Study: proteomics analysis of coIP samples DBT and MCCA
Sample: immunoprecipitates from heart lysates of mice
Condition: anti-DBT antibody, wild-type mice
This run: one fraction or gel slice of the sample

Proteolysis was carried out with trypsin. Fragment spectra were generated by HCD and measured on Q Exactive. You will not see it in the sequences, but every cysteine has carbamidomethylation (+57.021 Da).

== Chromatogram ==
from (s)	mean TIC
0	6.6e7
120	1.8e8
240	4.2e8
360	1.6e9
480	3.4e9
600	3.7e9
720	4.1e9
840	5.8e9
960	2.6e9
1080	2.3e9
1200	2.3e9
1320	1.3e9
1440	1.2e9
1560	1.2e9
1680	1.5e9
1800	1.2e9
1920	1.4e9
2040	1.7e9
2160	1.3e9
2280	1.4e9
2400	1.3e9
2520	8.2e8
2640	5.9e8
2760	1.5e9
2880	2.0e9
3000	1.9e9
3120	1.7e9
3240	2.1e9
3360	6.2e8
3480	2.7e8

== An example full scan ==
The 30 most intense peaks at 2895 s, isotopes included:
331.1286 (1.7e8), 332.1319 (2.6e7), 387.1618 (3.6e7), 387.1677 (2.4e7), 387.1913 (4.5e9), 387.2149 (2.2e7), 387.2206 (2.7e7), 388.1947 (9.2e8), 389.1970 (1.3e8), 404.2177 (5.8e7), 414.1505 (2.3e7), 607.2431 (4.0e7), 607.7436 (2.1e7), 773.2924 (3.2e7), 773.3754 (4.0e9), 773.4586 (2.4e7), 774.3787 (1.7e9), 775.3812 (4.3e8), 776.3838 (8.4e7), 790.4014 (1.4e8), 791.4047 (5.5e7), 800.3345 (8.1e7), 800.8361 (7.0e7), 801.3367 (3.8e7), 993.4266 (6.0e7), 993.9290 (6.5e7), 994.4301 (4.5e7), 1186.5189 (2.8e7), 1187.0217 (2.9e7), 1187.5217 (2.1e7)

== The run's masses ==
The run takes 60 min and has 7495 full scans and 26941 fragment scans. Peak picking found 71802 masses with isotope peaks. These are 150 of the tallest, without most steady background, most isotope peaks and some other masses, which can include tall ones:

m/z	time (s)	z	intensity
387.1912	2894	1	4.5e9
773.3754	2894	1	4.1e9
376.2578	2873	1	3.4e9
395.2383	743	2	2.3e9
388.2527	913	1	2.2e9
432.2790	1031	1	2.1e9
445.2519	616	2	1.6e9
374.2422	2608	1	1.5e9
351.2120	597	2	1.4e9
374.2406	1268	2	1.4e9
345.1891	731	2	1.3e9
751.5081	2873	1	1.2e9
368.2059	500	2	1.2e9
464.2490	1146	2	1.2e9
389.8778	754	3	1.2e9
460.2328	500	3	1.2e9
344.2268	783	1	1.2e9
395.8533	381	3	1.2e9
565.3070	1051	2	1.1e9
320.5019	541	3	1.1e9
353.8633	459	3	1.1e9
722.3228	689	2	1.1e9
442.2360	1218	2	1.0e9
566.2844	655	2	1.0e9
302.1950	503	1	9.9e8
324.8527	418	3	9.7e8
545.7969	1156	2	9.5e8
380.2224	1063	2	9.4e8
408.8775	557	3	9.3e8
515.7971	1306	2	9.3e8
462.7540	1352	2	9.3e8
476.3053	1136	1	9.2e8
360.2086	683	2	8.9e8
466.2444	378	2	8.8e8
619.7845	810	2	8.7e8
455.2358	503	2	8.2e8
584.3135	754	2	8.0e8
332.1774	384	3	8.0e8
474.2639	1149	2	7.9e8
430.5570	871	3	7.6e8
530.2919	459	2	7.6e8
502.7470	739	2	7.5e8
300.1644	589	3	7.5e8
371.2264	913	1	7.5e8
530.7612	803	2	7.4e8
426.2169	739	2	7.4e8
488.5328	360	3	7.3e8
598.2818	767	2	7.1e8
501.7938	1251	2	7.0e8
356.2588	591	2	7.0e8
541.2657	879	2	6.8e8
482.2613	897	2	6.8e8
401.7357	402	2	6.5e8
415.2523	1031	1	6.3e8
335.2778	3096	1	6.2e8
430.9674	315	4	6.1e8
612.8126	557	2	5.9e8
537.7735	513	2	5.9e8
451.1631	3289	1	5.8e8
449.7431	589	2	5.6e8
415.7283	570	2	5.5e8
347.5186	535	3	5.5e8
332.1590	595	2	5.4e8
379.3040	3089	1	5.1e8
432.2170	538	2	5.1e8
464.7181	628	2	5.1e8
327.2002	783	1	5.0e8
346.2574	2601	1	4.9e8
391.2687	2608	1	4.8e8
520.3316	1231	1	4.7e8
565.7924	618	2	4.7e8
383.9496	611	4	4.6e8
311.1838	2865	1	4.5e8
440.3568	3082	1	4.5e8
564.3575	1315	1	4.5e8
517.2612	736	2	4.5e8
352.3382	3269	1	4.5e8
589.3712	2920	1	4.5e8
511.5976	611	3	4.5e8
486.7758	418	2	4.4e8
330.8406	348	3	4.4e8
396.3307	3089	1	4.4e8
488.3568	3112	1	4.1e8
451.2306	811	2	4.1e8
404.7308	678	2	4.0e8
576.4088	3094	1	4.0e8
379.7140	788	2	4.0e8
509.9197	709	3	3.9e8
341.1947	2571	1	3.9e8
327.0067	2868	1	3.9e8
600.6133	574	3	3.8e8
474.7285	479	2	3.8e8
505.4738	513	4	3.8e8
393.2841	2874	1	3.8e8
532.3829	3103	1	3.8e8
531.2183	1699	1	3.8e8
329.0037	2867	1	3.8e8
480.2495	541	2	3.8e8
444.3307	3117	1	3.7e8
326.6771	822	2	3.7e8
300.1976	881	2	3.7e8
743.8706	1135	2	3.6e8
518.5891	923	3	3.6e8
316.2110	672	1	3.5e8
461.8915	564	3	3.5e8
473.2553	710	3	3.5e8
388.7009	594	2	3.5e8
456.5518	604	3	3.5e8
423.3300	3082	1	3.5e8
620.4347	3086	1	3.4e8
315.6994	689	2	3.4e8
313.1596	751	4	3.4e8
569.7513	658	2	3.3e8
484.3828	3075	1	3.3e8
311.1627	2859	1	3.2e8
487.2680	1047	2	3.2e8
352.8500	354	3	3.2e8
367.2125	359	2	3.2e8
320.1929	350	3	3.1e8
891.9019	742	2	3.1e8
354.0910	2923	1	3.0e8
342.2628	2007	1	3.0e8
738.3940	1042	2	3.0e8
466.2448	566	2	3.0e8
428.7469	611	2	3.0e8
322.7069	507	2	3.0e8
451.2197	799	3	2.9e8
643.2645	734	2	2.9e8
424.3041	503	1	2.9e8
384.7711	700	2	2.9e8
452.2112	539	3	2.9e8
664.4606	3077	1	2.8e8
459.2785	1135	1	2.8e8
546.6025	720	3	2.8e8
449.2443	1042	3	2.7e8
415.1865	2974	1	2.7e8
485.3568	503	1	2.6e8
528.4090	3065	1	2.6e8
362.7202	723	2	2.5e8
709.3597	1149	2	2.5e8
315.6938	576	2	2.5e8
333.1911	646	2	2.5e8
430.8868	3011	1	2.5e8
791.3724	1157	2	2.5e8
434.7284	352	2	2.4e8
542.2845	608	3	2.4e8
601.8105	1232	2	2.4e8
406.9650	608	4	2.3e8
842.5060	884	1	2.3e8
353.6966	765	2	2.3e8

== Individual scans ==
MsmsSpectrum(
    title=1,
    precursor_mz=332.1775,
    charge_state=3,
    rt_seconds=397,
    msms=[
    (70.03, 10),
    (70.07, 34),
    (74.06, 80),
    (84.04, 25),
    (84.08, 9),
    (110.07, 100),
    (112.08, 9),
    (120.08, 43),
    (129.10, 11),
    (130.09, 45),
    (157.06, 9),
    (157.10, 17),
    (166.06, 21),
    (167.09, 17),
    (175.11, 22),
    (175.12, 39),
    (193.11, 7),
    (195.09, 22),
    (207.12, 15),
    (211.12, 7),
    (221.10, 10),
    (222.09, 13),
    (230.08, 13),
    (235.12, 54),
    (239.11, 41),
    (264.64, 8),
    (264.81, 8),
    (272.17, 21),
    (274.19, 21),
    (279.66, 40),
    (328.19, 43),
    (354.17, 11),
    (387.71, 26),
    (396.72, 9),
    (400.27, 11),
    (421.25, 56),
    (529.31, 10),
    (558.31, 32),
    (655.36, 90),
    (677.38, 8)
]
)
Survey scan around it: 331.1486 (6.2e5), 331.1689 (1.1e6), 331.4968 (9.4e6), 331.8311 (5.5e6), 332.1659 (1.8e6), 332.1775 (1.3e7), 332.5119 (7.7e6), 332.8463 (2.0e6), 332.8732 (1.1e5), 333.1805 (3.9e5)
Best candidate: TTHPHFVR
Match probability: 99%
Alternatives: n/a
From: Myosin-6 (Myh6, Q02566) (or a close relative)
Assignments: 175.12 y1 | 274.19 y2 | 421.25 y3 | 558.31 y4 | 279.66 y4(2+) | 655.36 y5 | 328.19 y5(2+) | 396.72 y6(2+) | 264.81 y6(3+) | 74.06 a1 | 175.11 a2 | 207.12 HP-CO internal | 211.12 TH-CO internal | 221.10 TH-H2O internal | 235.12 HP internal | 239.11 TH internal | 70.07 imm. P | 110.07 imm. H | 120.08 imm. F

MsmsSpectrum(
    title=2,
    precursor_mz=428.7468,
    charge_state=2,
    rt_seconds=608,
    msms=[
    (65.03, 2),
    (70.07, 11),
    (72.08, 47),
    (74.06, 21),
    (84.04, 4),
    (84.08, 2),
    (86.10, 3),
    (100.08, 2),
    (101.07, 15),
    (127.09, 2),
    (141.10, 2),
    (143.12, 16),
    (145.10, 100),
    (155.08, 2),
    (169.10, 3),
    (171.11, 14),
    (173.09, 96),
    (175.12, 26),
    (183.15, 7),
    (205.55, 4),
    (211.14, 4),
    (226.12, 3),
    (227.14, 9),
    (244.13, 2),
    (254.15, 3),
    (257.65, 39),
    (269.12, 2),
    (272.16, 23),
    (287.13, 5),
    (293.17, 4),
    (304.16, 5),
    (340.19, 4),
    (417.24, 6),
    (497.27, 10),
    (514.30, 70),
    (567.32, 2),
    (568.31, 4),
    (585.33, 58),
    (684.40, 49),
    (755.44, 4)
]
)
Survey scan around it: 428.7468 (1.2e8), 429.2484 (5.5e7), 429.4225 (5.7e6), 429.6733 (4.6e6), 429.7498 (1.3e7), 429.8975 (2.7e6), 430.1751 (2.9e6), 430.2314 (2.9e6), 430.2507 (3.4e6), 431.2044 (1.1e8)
Best candidate: TAVAPIER
Match probability: 99%
Alternatives: n/a
From: ADP/ATP translocase 1 (Slc25a4, P48962) (or a close relative)
Assignments: 175.12 y1 | 304.16 y2 | 417.24 y3 | 514.30 y4 | 257.65 y4(2+) | 585.33 y5 | 293.17 y5(2+) | 684.40 y6 | 755.44 y7 | 173.09 b2 | 272.16 b3 | 287.13 y2-NH3 | 497.27 y4-NH3 | 567.32 y5-H2O | 568.31 y5-NH3 | 155.08 b2-H2O | 254.15 b3-H2O | 74.06 a1 | 145.10 a2 | 141.10 AP-CO internal | 143.12 AV-CO internal | 169.10 AP internal | 171.11 AV internal | 183.15 PI-CO internal | 211.14 PI internal | 340.19 PIE internal | 70.07 imm. P | 72.08 imm. V | 84.04 imm. E-H2O | 86.10 imm. L/I

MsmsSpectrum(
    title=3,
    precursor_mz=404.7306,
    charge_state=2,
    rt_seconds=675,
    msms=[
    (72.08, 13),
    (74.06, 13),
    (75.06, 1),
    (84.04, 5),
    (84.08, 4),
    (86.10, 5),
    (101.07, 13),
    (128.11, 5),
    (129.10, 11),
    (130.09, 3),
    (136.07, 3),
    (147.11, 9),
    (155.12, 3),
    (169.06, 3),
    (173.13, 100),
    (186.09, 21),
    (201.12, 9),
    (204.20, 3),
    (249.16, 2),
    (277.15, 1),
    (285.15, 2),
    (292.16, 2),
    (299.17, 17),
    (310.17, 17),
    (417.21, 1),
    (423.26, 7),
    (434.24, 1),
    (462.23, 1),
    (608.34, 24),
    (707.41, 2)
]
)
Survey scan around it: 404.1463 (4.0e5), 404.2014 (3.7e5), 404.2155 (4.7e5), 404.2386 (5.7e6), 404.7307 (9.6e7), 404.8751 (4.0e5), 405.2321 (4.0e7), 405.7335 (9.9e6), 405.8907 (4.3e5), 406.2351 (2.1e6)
Best candidate: TVGQLYK
Match probability: 99%
Alternatives: n/a
From: Myosin-9 (Myh9, Q8VDD5) (or a close relative)
Assignments: 147.11 y1 | 310.17 y2 | 423.26 y3 | 608.34 y5 | 707.41 y6 | 201.12 b2 | 129.10 y1-H2O | 130.09 y1-NH3 | 292.16 y2-H2O | 74.06 a1 | 173.13 a2 | 186.09 GQ internal | 249.16 LY-CO internal | 277.15 LY internal | 285.15 VGQ internal | 299.17 GQL internal | 462.23 GQLY internal | 72.08 imm. V | 84.04 imm. Q-NH3 | 84.08 imm. K-NH3 | 86.10 imm. L/I | 101.07 imm. Q | 136.07 imm. Y

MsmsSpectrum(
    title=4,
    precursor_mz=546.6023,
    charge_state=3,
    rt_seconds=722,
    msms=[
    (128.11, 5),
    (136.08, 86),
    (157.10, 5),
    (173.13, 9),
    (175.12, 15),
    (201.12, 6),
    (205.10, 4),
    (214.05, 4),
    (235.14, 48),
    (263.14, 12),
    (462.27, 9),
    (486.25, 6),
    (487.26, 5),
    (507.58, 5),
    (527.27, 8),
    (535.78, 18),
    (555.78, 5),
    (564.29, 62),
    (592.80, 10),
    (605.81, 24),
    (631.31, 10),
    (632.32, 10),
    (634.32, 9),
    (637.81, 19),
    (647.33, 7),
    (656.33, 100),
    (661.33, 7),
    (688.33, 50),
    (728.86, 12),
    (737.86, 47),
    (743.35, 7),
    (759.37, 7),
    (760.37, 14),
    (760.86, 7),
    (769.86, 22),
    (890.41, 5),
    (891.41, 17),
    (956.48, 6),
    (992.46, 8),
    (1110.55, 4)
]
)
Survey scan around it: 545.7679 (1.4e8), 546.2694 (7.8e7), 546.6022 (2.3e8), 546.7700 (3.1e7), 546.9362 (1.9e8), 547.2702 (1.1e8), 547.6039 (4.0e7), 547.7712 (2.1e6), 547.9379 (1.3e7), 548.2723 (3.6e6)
Best candidate: VYTM[+15.9949]GPPREELSSR
Match probability: 99%
Alternatives: n/a
Assignments: 175.12 y1 | 462.27 y4 | 487.26 y8(2+) | 535.78 y9(2+) | 564.29 y10(2+) | 637.81 y11(2+) | 688.33 y12(2+) | 769.86 y13(2+) | 263.14 b2 | 956.48 y8-NH3 | 527.27 y9-NH3(2+) | 1110.55 y10-NH3 | 555.78 y10-NH3(2+) | 605.81 y11-CH4SO(2+) | 656.33 y12-CH4SO(2+) | 737.86 y13-CH4SO(2+) | 760.86 y13-H2O(2+) | 235.14 a2 | 173.13 LS-CO internal | 201.12 LS internal | 136.08 imm. Y

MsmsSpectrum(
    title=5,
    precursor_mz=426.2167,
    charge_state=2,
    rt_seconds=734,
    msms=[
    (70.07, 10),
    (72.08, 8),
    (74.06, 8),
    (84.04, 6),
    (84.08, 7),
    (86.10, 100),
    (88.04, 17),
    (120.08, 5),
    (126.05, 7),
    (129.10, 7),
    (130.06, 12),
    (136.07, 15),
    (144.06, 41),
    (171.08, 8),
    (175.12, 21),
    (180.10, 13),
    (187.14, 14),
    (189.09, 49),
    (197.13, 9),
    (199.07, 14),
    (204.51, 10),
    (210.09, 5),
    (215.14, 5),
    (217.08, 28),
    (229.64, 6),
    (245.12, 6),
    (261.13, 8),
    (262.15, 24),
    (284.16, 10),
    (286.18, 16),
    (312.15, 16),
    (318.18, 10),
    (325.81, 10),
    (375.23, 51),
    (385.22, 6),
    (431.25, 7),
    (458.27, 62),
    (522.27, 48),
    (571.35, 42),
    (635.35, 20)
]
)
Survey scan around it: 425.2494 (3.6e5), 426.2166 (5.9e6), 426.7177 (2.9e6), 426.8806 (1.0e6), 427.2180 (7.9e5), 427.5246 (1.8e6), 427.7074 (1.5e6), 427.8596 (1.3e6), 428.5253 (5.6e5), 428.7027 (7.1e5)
Best candidate: DTLM[+15.9949]ISR
Match probability: 99%
Alternatives: n/a
Assignments: 175.12 y1 | 262.15 y2 | 375.23 y3 | 522.27 y4 | 635.35 y5 | 318.18 y5(2+) | 217.08 b2 | 245.12 y2-NH3 | 458.27 y4-CH4SO | 571.35 y5-CH4SO | 286.18 y5-CH4SO(2+) | 199.07 b2-H2O | 312.15 b3-H2O | 88.04 a1 | 189.09 a2 | 187.14 TL-CO internal | 197.13 TL-H2O internal | 215.14 TL internal | 261.13 LM[+15.9949] internal | 74.06 imm. T | 86.10 imm. L/I

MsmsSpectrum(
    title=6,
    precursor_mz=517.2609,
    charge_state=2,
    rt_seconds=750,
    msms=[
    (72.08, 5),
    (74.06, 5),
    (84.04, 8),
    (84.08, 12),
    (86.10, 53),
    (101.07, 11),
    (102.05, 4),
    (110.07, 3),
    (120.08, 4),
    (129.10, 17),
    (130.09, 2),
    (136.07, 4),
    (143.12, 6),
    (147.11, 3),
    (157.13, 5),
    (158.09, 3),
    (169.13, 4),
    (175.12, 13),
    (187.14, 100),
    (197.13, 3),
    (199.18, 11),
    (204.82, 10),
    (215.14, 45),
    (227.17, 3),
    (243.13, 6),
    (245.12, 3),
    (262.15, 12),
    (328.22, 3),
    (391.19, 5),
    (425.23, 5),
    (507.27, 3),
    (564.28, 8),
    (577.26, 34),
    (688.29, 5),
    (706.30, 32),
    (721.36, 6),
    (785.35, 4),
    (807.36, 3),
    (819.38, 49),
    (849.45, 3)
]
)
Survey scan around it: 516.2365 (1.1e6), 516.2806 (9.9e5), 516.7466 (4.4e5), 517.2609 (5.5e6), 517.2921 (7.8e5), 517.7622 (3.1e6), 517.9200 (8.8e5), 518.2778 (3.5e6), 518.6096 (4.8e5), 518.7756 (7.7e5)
Best candidate: TLLEGEESR
Match probability: 99%
Alternatives: n/a
From: Keratin, type II cytoskeletal 1 (KRT1, P04264, Homo sapiens) (or a close relative), a common contaminant
Assignments: 175.12 y1 | 262.15 y2 | 391.19 y3 | 577.26 y5 | 706.30 y6 | 819.38 y7 | 215.14 b2 | 328.22 b3 | 158.09 y1-NH3 | 245.12 y2-NH3 | 688.29 y6-H2O | 197.13 b2-H2O | 74.06 a1 | 187.14 a2 | 199.18 LL-CO internal | 227.17 LL internal | 243.13 LE internal | 84.04 imm. E-H2O | 86.10 imm. L/I | 102.05 imm. E

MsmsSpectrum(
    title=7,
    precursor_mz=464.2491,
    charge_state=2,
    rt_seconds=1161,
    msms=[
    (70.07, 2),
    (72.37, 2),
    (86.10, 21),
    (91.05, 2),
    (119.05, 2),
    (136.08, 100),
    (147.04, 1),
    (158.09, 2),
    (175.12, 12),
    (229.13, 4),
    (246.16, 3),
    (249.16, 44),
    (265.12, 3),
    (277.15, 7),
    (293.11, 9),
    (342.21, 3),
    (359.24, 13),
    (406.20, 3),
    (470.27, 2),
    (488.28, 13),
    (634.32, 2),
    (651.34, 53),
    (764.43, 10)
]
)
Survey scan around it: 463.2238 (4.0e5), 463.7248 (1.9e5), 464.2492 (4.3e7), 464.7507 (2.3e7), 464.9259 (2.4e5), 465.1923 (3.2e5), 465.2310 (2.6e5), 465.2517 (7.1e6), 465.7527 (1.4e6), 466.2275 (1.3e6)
Best candidate: YLYEIAR
Match probability: 99%
Alternatives: n/a
From: Albumin (ALB, P02769, Bos taurus), a common contaminant
Assignments: 175.12 y1 | 246.16 y2 | 359.24 y3 | 488.28 y4 | 651.34 y5 | 764.43 y6 | 277.15 b2 | 158.09 y1-NH3 | 229.13 y2-NH3 | 342.21 y3-NH3 | 470.27 y4-H2O | 634.32 y5-NH3 | 249.16 a2 | 265.12 YE-CO internal | 293.11 YE internal | 406.20 LYE internal | 86.10 imm. L/I | 136.08 imm. Y

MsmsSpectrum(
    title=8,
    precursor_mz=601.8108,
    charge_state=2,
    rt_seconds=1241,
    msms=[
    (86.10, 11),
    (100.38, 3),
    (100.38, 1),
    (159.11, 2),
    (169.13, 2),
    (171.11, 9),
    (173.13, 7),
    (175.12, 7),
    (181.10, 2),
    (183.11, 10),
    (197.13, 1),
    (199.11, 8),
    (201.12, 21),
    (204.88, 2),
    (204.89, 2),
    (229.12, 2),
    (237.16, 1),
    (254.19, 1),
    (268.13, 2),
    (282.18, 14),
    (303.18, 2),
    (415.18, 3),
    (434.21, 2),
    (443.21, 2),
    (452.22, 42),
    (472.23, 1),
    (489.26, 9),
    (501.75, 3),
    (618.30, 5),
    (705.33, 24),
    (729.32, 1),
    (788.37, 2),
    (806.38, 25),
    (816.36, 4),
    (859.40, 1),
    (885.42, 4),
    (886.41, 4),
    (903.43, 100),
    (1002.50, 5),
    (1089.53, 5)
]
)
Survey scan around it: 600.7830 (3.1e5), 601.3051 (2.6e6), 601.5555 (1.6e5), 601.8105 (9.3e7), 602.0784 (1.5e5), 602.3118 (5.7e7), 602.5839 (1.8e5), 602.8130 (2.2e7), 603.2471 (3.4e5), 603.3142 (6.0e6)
Best candidate: LSVPTSEWQR
Match probability: 99%
Alternatives: n/a
Assignments: 175.12 y1 | 303.18 y2 | 489.26 y3 | 618.30 y4 | 705.33 y5 | 806.38 y6 | 903.43 y7 | 452.22 y7(2+) | 1002.50 y8 | 501.75 y8(2+) | 1089.53 y9 | 201.12 b2 | 472.23 y3-NH3 | 788.37 y6-H2O | 885.42 y7-H2O | 886.41 y7-NH3 | 443.21 y7-H2O(2+) | 183.11 b2-H2O | 282.18 b3-H2O | 173.13 a2 | 169.13 VP-CO internal | 171.11 PT-CO internal | 181.10 PT-H2O internal | 197.13 VP internal | 199.11 PT internal | 415.18 PTSE internal | 729.32 PTSEWQ internal | 86.10 imm. L/I

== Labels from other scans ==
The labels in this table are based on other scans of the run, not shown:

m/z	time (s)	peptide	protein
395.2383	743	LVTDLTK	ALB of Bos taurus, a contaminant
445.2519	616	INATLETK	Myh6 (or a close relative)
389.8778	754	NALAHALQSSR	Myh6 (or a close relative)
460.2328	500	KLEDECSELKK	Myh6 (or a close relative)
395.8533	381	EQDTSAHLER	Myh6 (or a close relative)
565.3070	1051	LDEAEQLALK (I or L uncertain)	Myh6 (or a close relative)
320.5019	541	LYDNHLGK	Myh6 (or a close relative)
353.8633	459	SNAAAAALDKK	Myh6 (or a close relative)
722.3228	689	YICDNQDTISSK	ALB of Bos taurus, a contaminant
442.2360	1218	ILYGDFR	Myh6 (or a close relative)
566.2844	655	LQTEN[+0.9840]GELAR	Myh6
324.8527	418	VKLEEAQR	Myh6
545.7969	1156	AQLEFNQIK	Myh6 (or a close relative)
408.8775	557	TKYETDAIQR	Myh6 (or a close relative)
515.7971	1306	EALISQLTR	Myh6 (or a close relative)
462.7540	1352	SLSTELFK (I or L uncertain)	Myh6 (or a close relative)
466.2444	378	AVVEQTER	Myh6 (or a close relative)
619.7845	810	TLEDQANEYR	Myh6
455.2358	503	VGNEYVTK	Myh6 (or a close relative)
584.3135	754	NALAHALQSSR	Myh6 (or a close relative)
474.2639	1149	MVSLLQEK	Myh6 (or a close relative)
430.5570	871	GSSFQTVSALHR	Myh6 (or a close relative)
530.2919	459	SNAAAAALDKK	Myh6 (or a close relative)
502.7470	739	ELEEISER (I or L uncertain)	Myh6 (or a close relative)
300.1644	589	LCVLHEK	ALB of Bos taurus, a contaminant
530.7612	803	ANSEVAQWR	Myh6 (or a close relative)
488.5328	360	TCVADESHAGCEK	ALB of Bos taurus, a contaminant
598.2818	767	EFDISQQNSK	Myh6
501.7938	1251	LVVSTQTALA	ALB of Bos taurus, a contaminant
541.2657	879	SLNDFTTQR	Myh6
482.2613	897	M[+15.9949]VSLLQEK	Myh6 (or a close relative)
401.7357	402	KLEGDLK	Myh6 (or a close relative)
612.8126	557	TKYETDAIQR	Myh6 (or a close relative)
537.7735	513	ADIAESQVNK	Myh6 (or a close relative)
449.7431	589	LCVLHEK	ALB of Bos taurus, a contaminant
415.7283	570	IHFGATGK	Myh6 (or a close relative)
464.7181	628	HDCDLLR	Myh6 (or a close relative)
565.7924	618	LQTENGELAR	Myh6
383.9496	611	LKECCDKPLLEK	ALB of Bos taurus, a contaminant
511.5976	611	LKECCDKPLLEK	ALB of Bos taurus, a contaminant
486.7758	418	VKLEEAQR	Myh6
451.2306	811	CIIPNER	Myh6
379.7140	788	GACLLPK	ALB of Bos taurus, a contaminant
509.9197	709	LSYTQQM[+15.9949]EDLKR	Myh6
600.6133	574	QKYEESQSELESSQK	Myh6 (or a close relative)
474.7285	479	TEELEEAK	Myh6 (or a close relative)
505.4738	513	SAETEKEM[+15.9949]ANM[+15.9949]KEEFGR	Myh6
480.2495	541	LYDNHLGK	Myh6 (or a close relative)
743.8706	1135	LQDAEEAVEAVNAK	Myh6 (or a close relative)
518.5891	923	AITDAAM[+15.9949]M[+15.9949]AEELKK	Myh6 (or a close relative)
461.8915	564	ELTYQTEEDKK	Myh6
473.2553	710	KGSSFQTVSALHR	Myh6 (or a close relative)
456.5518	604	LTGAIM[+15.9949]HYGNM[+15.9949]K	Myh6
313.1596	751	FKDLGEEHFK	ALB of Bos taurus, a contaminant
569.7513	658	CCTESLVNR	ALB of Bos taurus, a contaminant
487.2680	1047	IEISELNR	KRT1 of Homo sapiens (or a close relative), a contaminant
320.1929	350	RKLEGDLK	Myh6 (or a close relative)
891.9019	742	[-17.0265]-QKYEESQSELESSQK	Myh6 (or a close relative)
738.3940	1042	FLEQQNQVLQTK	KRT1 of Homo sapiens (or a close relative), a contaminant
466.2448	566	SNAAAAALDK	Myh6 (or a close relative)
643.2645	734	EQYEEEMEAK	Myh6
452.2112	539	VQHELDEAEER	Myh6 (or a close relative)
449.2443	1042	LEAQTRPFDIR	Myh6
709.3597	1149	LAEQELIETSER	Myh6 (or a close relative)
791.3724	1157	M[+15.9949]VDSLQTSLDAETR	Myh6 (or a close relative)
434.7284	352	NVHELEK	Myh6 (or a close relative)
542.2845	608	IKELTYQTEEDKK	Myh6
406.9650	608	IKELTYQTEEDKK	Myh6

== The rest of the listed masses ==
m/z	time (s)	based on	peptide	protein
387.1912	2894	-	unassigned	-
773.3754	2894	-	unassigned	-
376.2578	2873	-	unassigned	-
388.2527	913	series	probably a PEG-type polymer or detergent, one of a series 44.026 Da apart in neutral mass	-
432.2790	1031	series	probably a PEG-type polymer or detergent, one of a series 44.026 Da apart in neutral mass	-
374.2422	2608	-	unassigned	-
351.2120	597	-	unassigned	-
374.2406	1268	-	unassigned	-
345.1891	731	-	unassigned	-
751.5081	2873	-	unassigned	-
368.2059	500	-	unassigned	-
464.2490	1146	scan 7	YLYEIAR	ALB of Bos taurus, a contaminant
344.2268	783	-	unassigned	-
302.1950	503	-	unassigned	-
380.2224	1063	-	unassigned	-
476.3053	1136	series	probably a PEG-type polymer or detergent, one of a series 44.026 Da apart in neutral mass	-
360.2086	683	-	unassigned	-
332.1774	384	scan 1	TTHPHFVR	Myh6 (or a close relative)
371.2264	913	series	probably a PEG-type polymer or detergent, one of a series 44.026 Da apart in neutral mass	-
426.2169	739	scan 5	DTLM[+15.9949]ISR	-
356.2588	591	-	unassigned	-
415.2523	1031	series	probably a PEG-type polymer or detergent, one of a series 44.026 Da apart in neutral mass	-
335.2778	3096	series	probably a PEG-type polymer or detergent, one of a series 44.026 Da apart in neutral mass	-
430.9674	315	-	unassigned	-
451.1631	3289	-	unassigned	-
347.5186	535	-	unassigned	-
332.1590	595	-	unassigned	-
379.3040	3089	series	probably a PEG-type polymer or detergent, one of a series 44.026 Da apart in neutral mass	-
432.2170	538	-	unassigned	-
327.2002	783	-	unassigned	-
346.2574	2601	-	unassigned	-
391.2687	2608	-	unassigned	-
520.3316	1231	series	probably a PEG-type polymer or detergent, one of a series 44.026 Da apart in neutral mass	-
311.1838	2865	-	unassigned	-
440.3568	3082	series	probably a PEG-type polymer or detergent, one of a series 44.026 Da apart in neutral mass	-
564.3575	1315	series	probably a PEG-type polymer or detergent, one of a series 44.026 Da apart in neutral mass	-
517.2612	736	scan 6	TLLEGEESR	KRT1 of Homo sapiens (or a close relative), a contaminant
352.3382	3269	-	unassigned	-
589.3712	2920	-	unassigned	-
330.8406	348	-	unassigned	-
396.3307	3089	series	probably a PEG-type polymer or detergent, one of a series 44.026 Da apart in neutral mass	-
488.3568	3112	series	probably a PEG-type polymer or detergent, one of a series 44.026 Da apart in neutral mass	-
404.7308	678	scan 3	TVGQLYK	Myh9 (or a close relative)
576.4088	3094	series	probably a PEG-type polymer or detergent, one of a series 44.026 Da apart in neutral mass	-
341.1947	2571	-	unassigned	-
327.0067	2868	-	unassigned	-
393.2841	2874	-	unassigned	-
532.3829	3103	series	probably a PEG-type polymer or detergent, one of a series 44.026 Da apart in neutral mass	-
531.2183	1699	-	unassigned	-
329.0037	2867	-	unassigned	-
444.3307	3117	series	probably a PEG-type polymer or detergent, one of a series 44.026 Da apart in neutral mass	-
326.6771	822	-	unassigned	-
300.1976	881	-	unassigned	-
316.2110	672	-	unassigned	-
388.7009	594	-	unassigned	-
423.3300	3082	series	probably a PEG-type polymer or detergent, one of a series 44.026 Da apart in neutral mass	-
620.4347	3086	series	probably a PEG-type polymer or detergent, one of a series 44.026 Da apart in neutral mass	-
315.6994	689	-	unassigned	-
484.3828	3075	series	probably a PEG-type polymer or detergent, one of a series 44.026 Da apart in neutral mass	-
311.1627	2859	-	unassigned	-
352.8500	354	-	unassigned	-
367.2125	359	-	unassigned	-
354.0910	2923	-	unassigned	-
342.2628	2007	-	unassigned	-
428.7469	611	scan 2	TAVAPIER	Slc25a4 (or a close relative)
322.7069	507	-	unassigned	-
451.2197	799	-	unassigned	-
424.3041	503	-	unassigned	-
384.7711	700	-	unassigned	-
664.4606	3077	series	probably a PEG-type polymer or detergent, one of a series 44.026 Da apart in neutral mass	-
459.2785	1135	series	probably a PEG-type polymer or detergent, one of a series 44.026 Da apart in neutral mass	-
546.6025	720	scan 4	VYTM[+15.9949]GPPREELSSR	-
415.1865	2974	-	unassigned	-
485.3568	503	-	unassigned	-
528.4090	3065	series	probably a PEG-type polymer or detergent, one of a series 44.026 Da apart in neutral mass	-
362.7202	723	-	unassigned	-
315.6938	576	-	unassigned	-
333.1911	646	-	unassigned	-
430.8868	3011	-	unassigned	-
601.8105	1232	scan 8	LSVPTSEWQR	-
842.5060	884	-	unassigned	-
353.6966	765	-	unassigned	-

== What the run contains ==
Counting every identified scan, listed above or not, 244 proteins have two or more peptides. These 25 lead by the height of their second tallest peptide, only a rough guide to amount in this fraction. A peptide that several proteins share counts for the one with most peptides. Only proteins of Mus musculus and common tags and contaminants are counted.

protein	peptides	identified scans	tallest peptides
Myosin-6 (Myh6, Q02566)	246	2655	1.6e9 1.2e9 1.2e9
Albumin (ALB, P02769, Bos taurus), a common contaminant	84	671	2.3e9 1.2e9 1.2e9
Keratin, type II cytoskeletal 1 (KRT1, P04264, Homo sapiens), a common contaminant	45	181	4.5e8 4.0e8 3.2e8
Keratin, type I cytoskeletal 10 (KRT10, P13645, Homo sapiens), a common contaminant	33	117	4.3e8 2.2e8 2.1e8
Myosin-9 (Myh9, Q8VDD5)	150	542	4.0e8 2.0e8 1.8e8
Myosin-11 (Myh11, O08638)	107	434	2.1e8 1.9e8 1.7e8
ATP-dependent RNA helicase A (Dhx9, O70133)	58	188	1.8e8 1.3e8 9.2e7
Lipoamide acyltransferase component of branched-chain alpha-keto acid dehydrogenase complex, mitochondrial (Dbt, P53395)	25	98	1.6e8 1.3e8 1.0e8
ADP/ATP translocase 1 (Slc25a4, P48962)	21	61	3.0e8 1.2e8 7.7e7
Sarcoplasmic/endoplasmic reticulum calcium ATPase 2 (Atp2a2, O55143)	42	157	1.3e8 1.1e8 6.9e7
ATP synthase F(1) complex subunit alpha, mitochondrial (Atp5f1a, Q03265)	29	93	1.2e8 1.1e8 8.9e7
Glycogen debranching enzyme (Agl, F8VPN4)	81	250	1.0e8 1.0e8 8.7e7
Trypsin (P00761, Sus scrofa), a common contaminant	8	61	5.0e9 9.6e7 1.1e7
Keratin, type I cytoskeletal 9 (KRT9, P35527, Homo sapiens), a common contaminant	23	67	1.3e8 8.8e7 7.6e7
Keratin, type II cytoskeletal 2 epidermal (KRT2, P35908, Homo sapiens), a common contaminant	30	51	9.9e7 7.6e7 7.5e7
Collagen, type VI, alpha 3 (Col6a3, J3QQ16)	77	148	7.5e7 6.7e7 5.6e7
Actin, alpha cardiac muscle 1 (Actc1, P68033) (or a close relative)	13	27	8.0e7 6.5e7 3.0e7
Collagen alpha-1(VI) chain (Col6a1, Q04857)	20	44	5.9e7 5.0e7 3.2e7
Collagen alpha-2(VI) chain (Col6a2, Q02788)	18	31	4.9e7 4.3e7 2.9e7
Laminin subunit beta-2 (Lamb2, Q61292)	44	69	3.8e7 3.7e7 2.8e7
Isocitrate dehydrogenase [NADP], mitochondrial (Idh2, P54071)	16	30	4.3e7 3.5e7 3.4e7
Titin (Ttn, A2ASS6)	246	267	2.0e8 3.1e7 1.7e7
Trifunctional enzyme subunit alpha, mitochondrial (Hadha, Q8BMS1)	23	35	3.8e7 3.1e7 2.9e7
Nidogen-1 (Nid1, P10493)	34	72	4.3e7 3.0e7 2.4e7
Myomesin-1 (Myom1, Q62234)	50	73	2.7e7 2.7e7 2.6e7

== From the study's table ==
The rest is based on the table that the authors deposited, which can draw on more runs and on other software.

**Proteins co-immunoprecipitated with DBT from wild-type mouse heart lysates**

DBT is the lipoamide acyltransferase (E2) core of the mitochondrial branched-chain ketoacid dehydrogenase (BCKDH) complex, which catalyses the committed step of valine, leucine and isoleucine breakdown. Heart lysates from wild-type mice were immunoprecipitated with an anti-DBT antibody or with control IgG, and the bound proteins were identified by label-free mass spectrometry. The study examined whether a mitochondrial long non-coding RNA, mitolnc, affects how this complex is assembled.

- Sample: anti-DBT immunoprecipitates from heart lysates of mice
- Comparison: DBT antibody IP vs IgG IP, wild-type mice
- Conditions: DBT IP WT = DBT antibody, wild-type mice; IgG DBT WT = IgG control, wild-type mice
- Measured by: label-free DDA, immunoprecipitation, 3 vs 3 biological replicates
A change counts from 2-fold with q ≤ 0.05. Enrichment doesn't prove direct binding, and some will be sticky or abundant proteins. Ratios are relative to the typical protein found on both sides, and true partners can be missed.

Of 953 proteins compared, 72 were enriched.

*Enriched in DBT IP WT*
gene,accession,description,fold_change,replicates_agreeing
Dbt,P53395,"Lipoamide acyltransferase component of branched-chain alpha-keto acid dehydrogenase complex, mitochondrial",690x,3/3
Bckdha,P50136,"2-oxoisovalerate dehydrogenase subunit alpha, mitochondrial",16x,3/3
Trap1,Q9CQN1,"Heat shock protein 75 kDa, mitochondrial",7x,3/3
Bckdk,O55028,Branched-chain alpha-ketoacid dehydrogenase kinase,4.9x,3/3
Rab2a,P53994,Ras-related protein Rab-2A,3.1x,3/3
Dld,O08749,"Dihydrolipoyl dehydrogenase, mitochondrial",2.6x,3/3
Rab14,Q91V41,Ras-related protein Rab-14,2.4x,3/3

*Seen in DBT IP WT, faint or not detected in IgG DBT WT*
symbol,accession,description,replicates_detected
Mlycd,Q99J39,"Malonyl-CoA decarboxylase, mitochondrial",3/3
Cdk17,Q8K0D0,Cyclin-dependent kinase 17,3/3
Ubr5,Q80TP3,E3 ubiquitin-protein ligase UBR5,3/3
Rpl35a,O55142,Large ribosomal subunit protein eL33,3/3
Cox6a2,P43023,"Cytochrome c oxidase subunit 6A2, mitochondrial",3/3
Cox6c,Q9CPQ1,Cytochrome c oxidase subunit 6C,3/3
Actl6a,Q9Z2N8,Actin-like protein 6A,3/3
Rap1a,P62835,Ras-related protein Rap-1A,3/3
Rpl31,P62900,Large ribosomal subunit protein eL31,3/3
Letm1,Q9Z2I0,Mitochondrial proton/calcium exchanger protein,3/3
Ago1/Ago4,Q8CJG1,Protein argonaute-1,3/3
Crbn,Q8C7D2,Protein cereblon,3/3
Sdhc,Q9CZB0,"Succinate dehydrogenase cytochrome b560 subunit, mitochondrial",3/3
Rps15,P62843,Small ribosomal subunit protein uS19,3/3
Copa,Q8CIE6,Coatomer subunit alpha,3/3
Atp1a2,Q6PIE5,Sodium/potassium-transporting ATPase subunit alpha-2,3/3
Copb1,Q9JIF7,Coatomer subunit beta,3/3
Col6a6,Q8C6K9,Collagen alpha-6(VI) chain,3/3
Dnm2,P39054,Dynamin-2,3/3
Park7,Q99LX0,Parkinson disease protein 7 homolog,3/3
Coq7,P97478,"NADPH-dependent 3-demethoxyubiquinone 3-hydroxylase, mitochondrial",3/3
Nsf,P46460,Vesicle-fusing ATPase,3/3
Smarca4,Q3TKT4,SWI/SNF-related matrix-associated actin-dependent regulator of chromatin subfamily A member 4,3/3
Mmut,P16332,"Methylmalonyl-CoA mutase, mitochondrial",3/3
Rbmx,Q9WV02,"RNA-binding motif protein, X chromosome",3/3
Timm23,Q9WTQ8,Mitochondrial import inner membrane translocase subunit Tim23,3/3
Mrpl9,Q99N94,Large ribosomal subunit protein bL9m,3/3
Xrn2,Q9DBR1,5'-3' exoribonuclease 2,3/3
Ptpmt1,Q66GT5,Phosphatidylglycerophosphatase and protein-tyrosine phosphatase 1,3/3
Ktn1,A0A087WQF8,Kinectin,3/3
Reep5,Q9CQG4,Receptor expression-enhancing protein,3/3
Ubap2,Q91VX2,Ubiquitin-associated protein 2,3/3
Trnau1ap,Q80VC6,tRNA selenocysteine 1-associated protein 1,3/3
Cdc42,P60766,Cell division control protein 42 homolog,3/3
Fubp1,Q91WJ8,Far upstream element-binding protein 1,3/3
Rpl29,P47915,Large ribosomal subunit protein eL29,3/3
Lsm12,Q9D0R8,Protein LSM12,3/3
Tmem256,Q5F285,Transmembrane protein 256,3/3
Lancl1,O89112,Glutathione S-transferase LANCL1,3/3
Tmem70,Q921N7,"Transmembrane protein 70, mitochondrial",3/3
Dync1li1,Q8R1Q8,Cytoplasmic dynein 1 light intermediate chain 1,3/3
Mrpl12,Q9DB15,Large ribosomal subunit protein bL12m,3/3
Ndufb5,Q9CQH3,"NADH dehydrogenase [ubiquinone] 1 beta subcomplex subunit 5, mitochondrial",3/3
Snrpb/Snrpn,P27048,Small nuclear ribonucleoprotein-associated protein B,3/3
Gar1,Q9CY66,H/ACA ribonucleoprotein complex subunit 1,3/3
Sirt3,Q8R104,NAD-dependent protein deacetylase sirtuin-3,3/3
Akap8,Q9DBR0,A-kinase anchor protein 8,3/3
Hdac6,Q9Z2V5,Protein deacetylase HDAC6,3/3
Prxl2a,Q9CYH2,Peroxiredoxin-like 2A,3/3
Maip1,Q8BHE8,"m-AAA protease-interacting protein 1, mitochondrial",3/3
Macrod1,Q922B1,ADP-ribose glycohydrolase MACROD1,3/3
Itpa,Q9D892,Inosine triphosphate pyrophosphatase,3/3
Ssr4,Q62186,Translocon-associated protein subunit delta,3/3
Ube2n,P61089,Ubiquitin-conjugating enzyme E2 N,3/3
Fth1,P09528,Ferritin heavy chain,3/3
Pfn1,P62962,Profilin-1,3/3
H1-0,P10922,Histone H1.0,3/3
Oxnad1,Q8VE38,Oxidoreductase NAD-binding domain-containing protein 1,3/3
Mrpl11,Q9CQF0,Large ribosomal subunit protein uL11m,3/3
Lclat1,Q3UN02,Lysocardiolipin acyltransferase 1,3/3
Isca2,Q9DCB8,"Iron-sulfur cluster assembly 2 homolog, mitochondrial",3/3
Smim12,Q78RX3,Small integral membrane protein 12,3/3
Polr2e,Q80UW8,"DNA-directed RNA polymerases I, II, and III subunit RPABC1",3/3
Apip,Q9WVQ5,Methylthioribulose-1-phosphate dehydratase,3/3
Impa1,O55023,Inositol monophosphatase 1,3/3

Besides the DBT bait, the E1 alpha subunit BCKDHA, the E3 subunit DLD and the regulatory kinase BCKDK co-purify, consistent with capture of the intact BCKDH complex. The mitochondrial chaperone TRAP1 is also enriched. Many proteins seen only in the DBT precipitates, such as ribosomal and cytochrome oxidase subunits, have no known link to the complex and are likely nonspecific binders.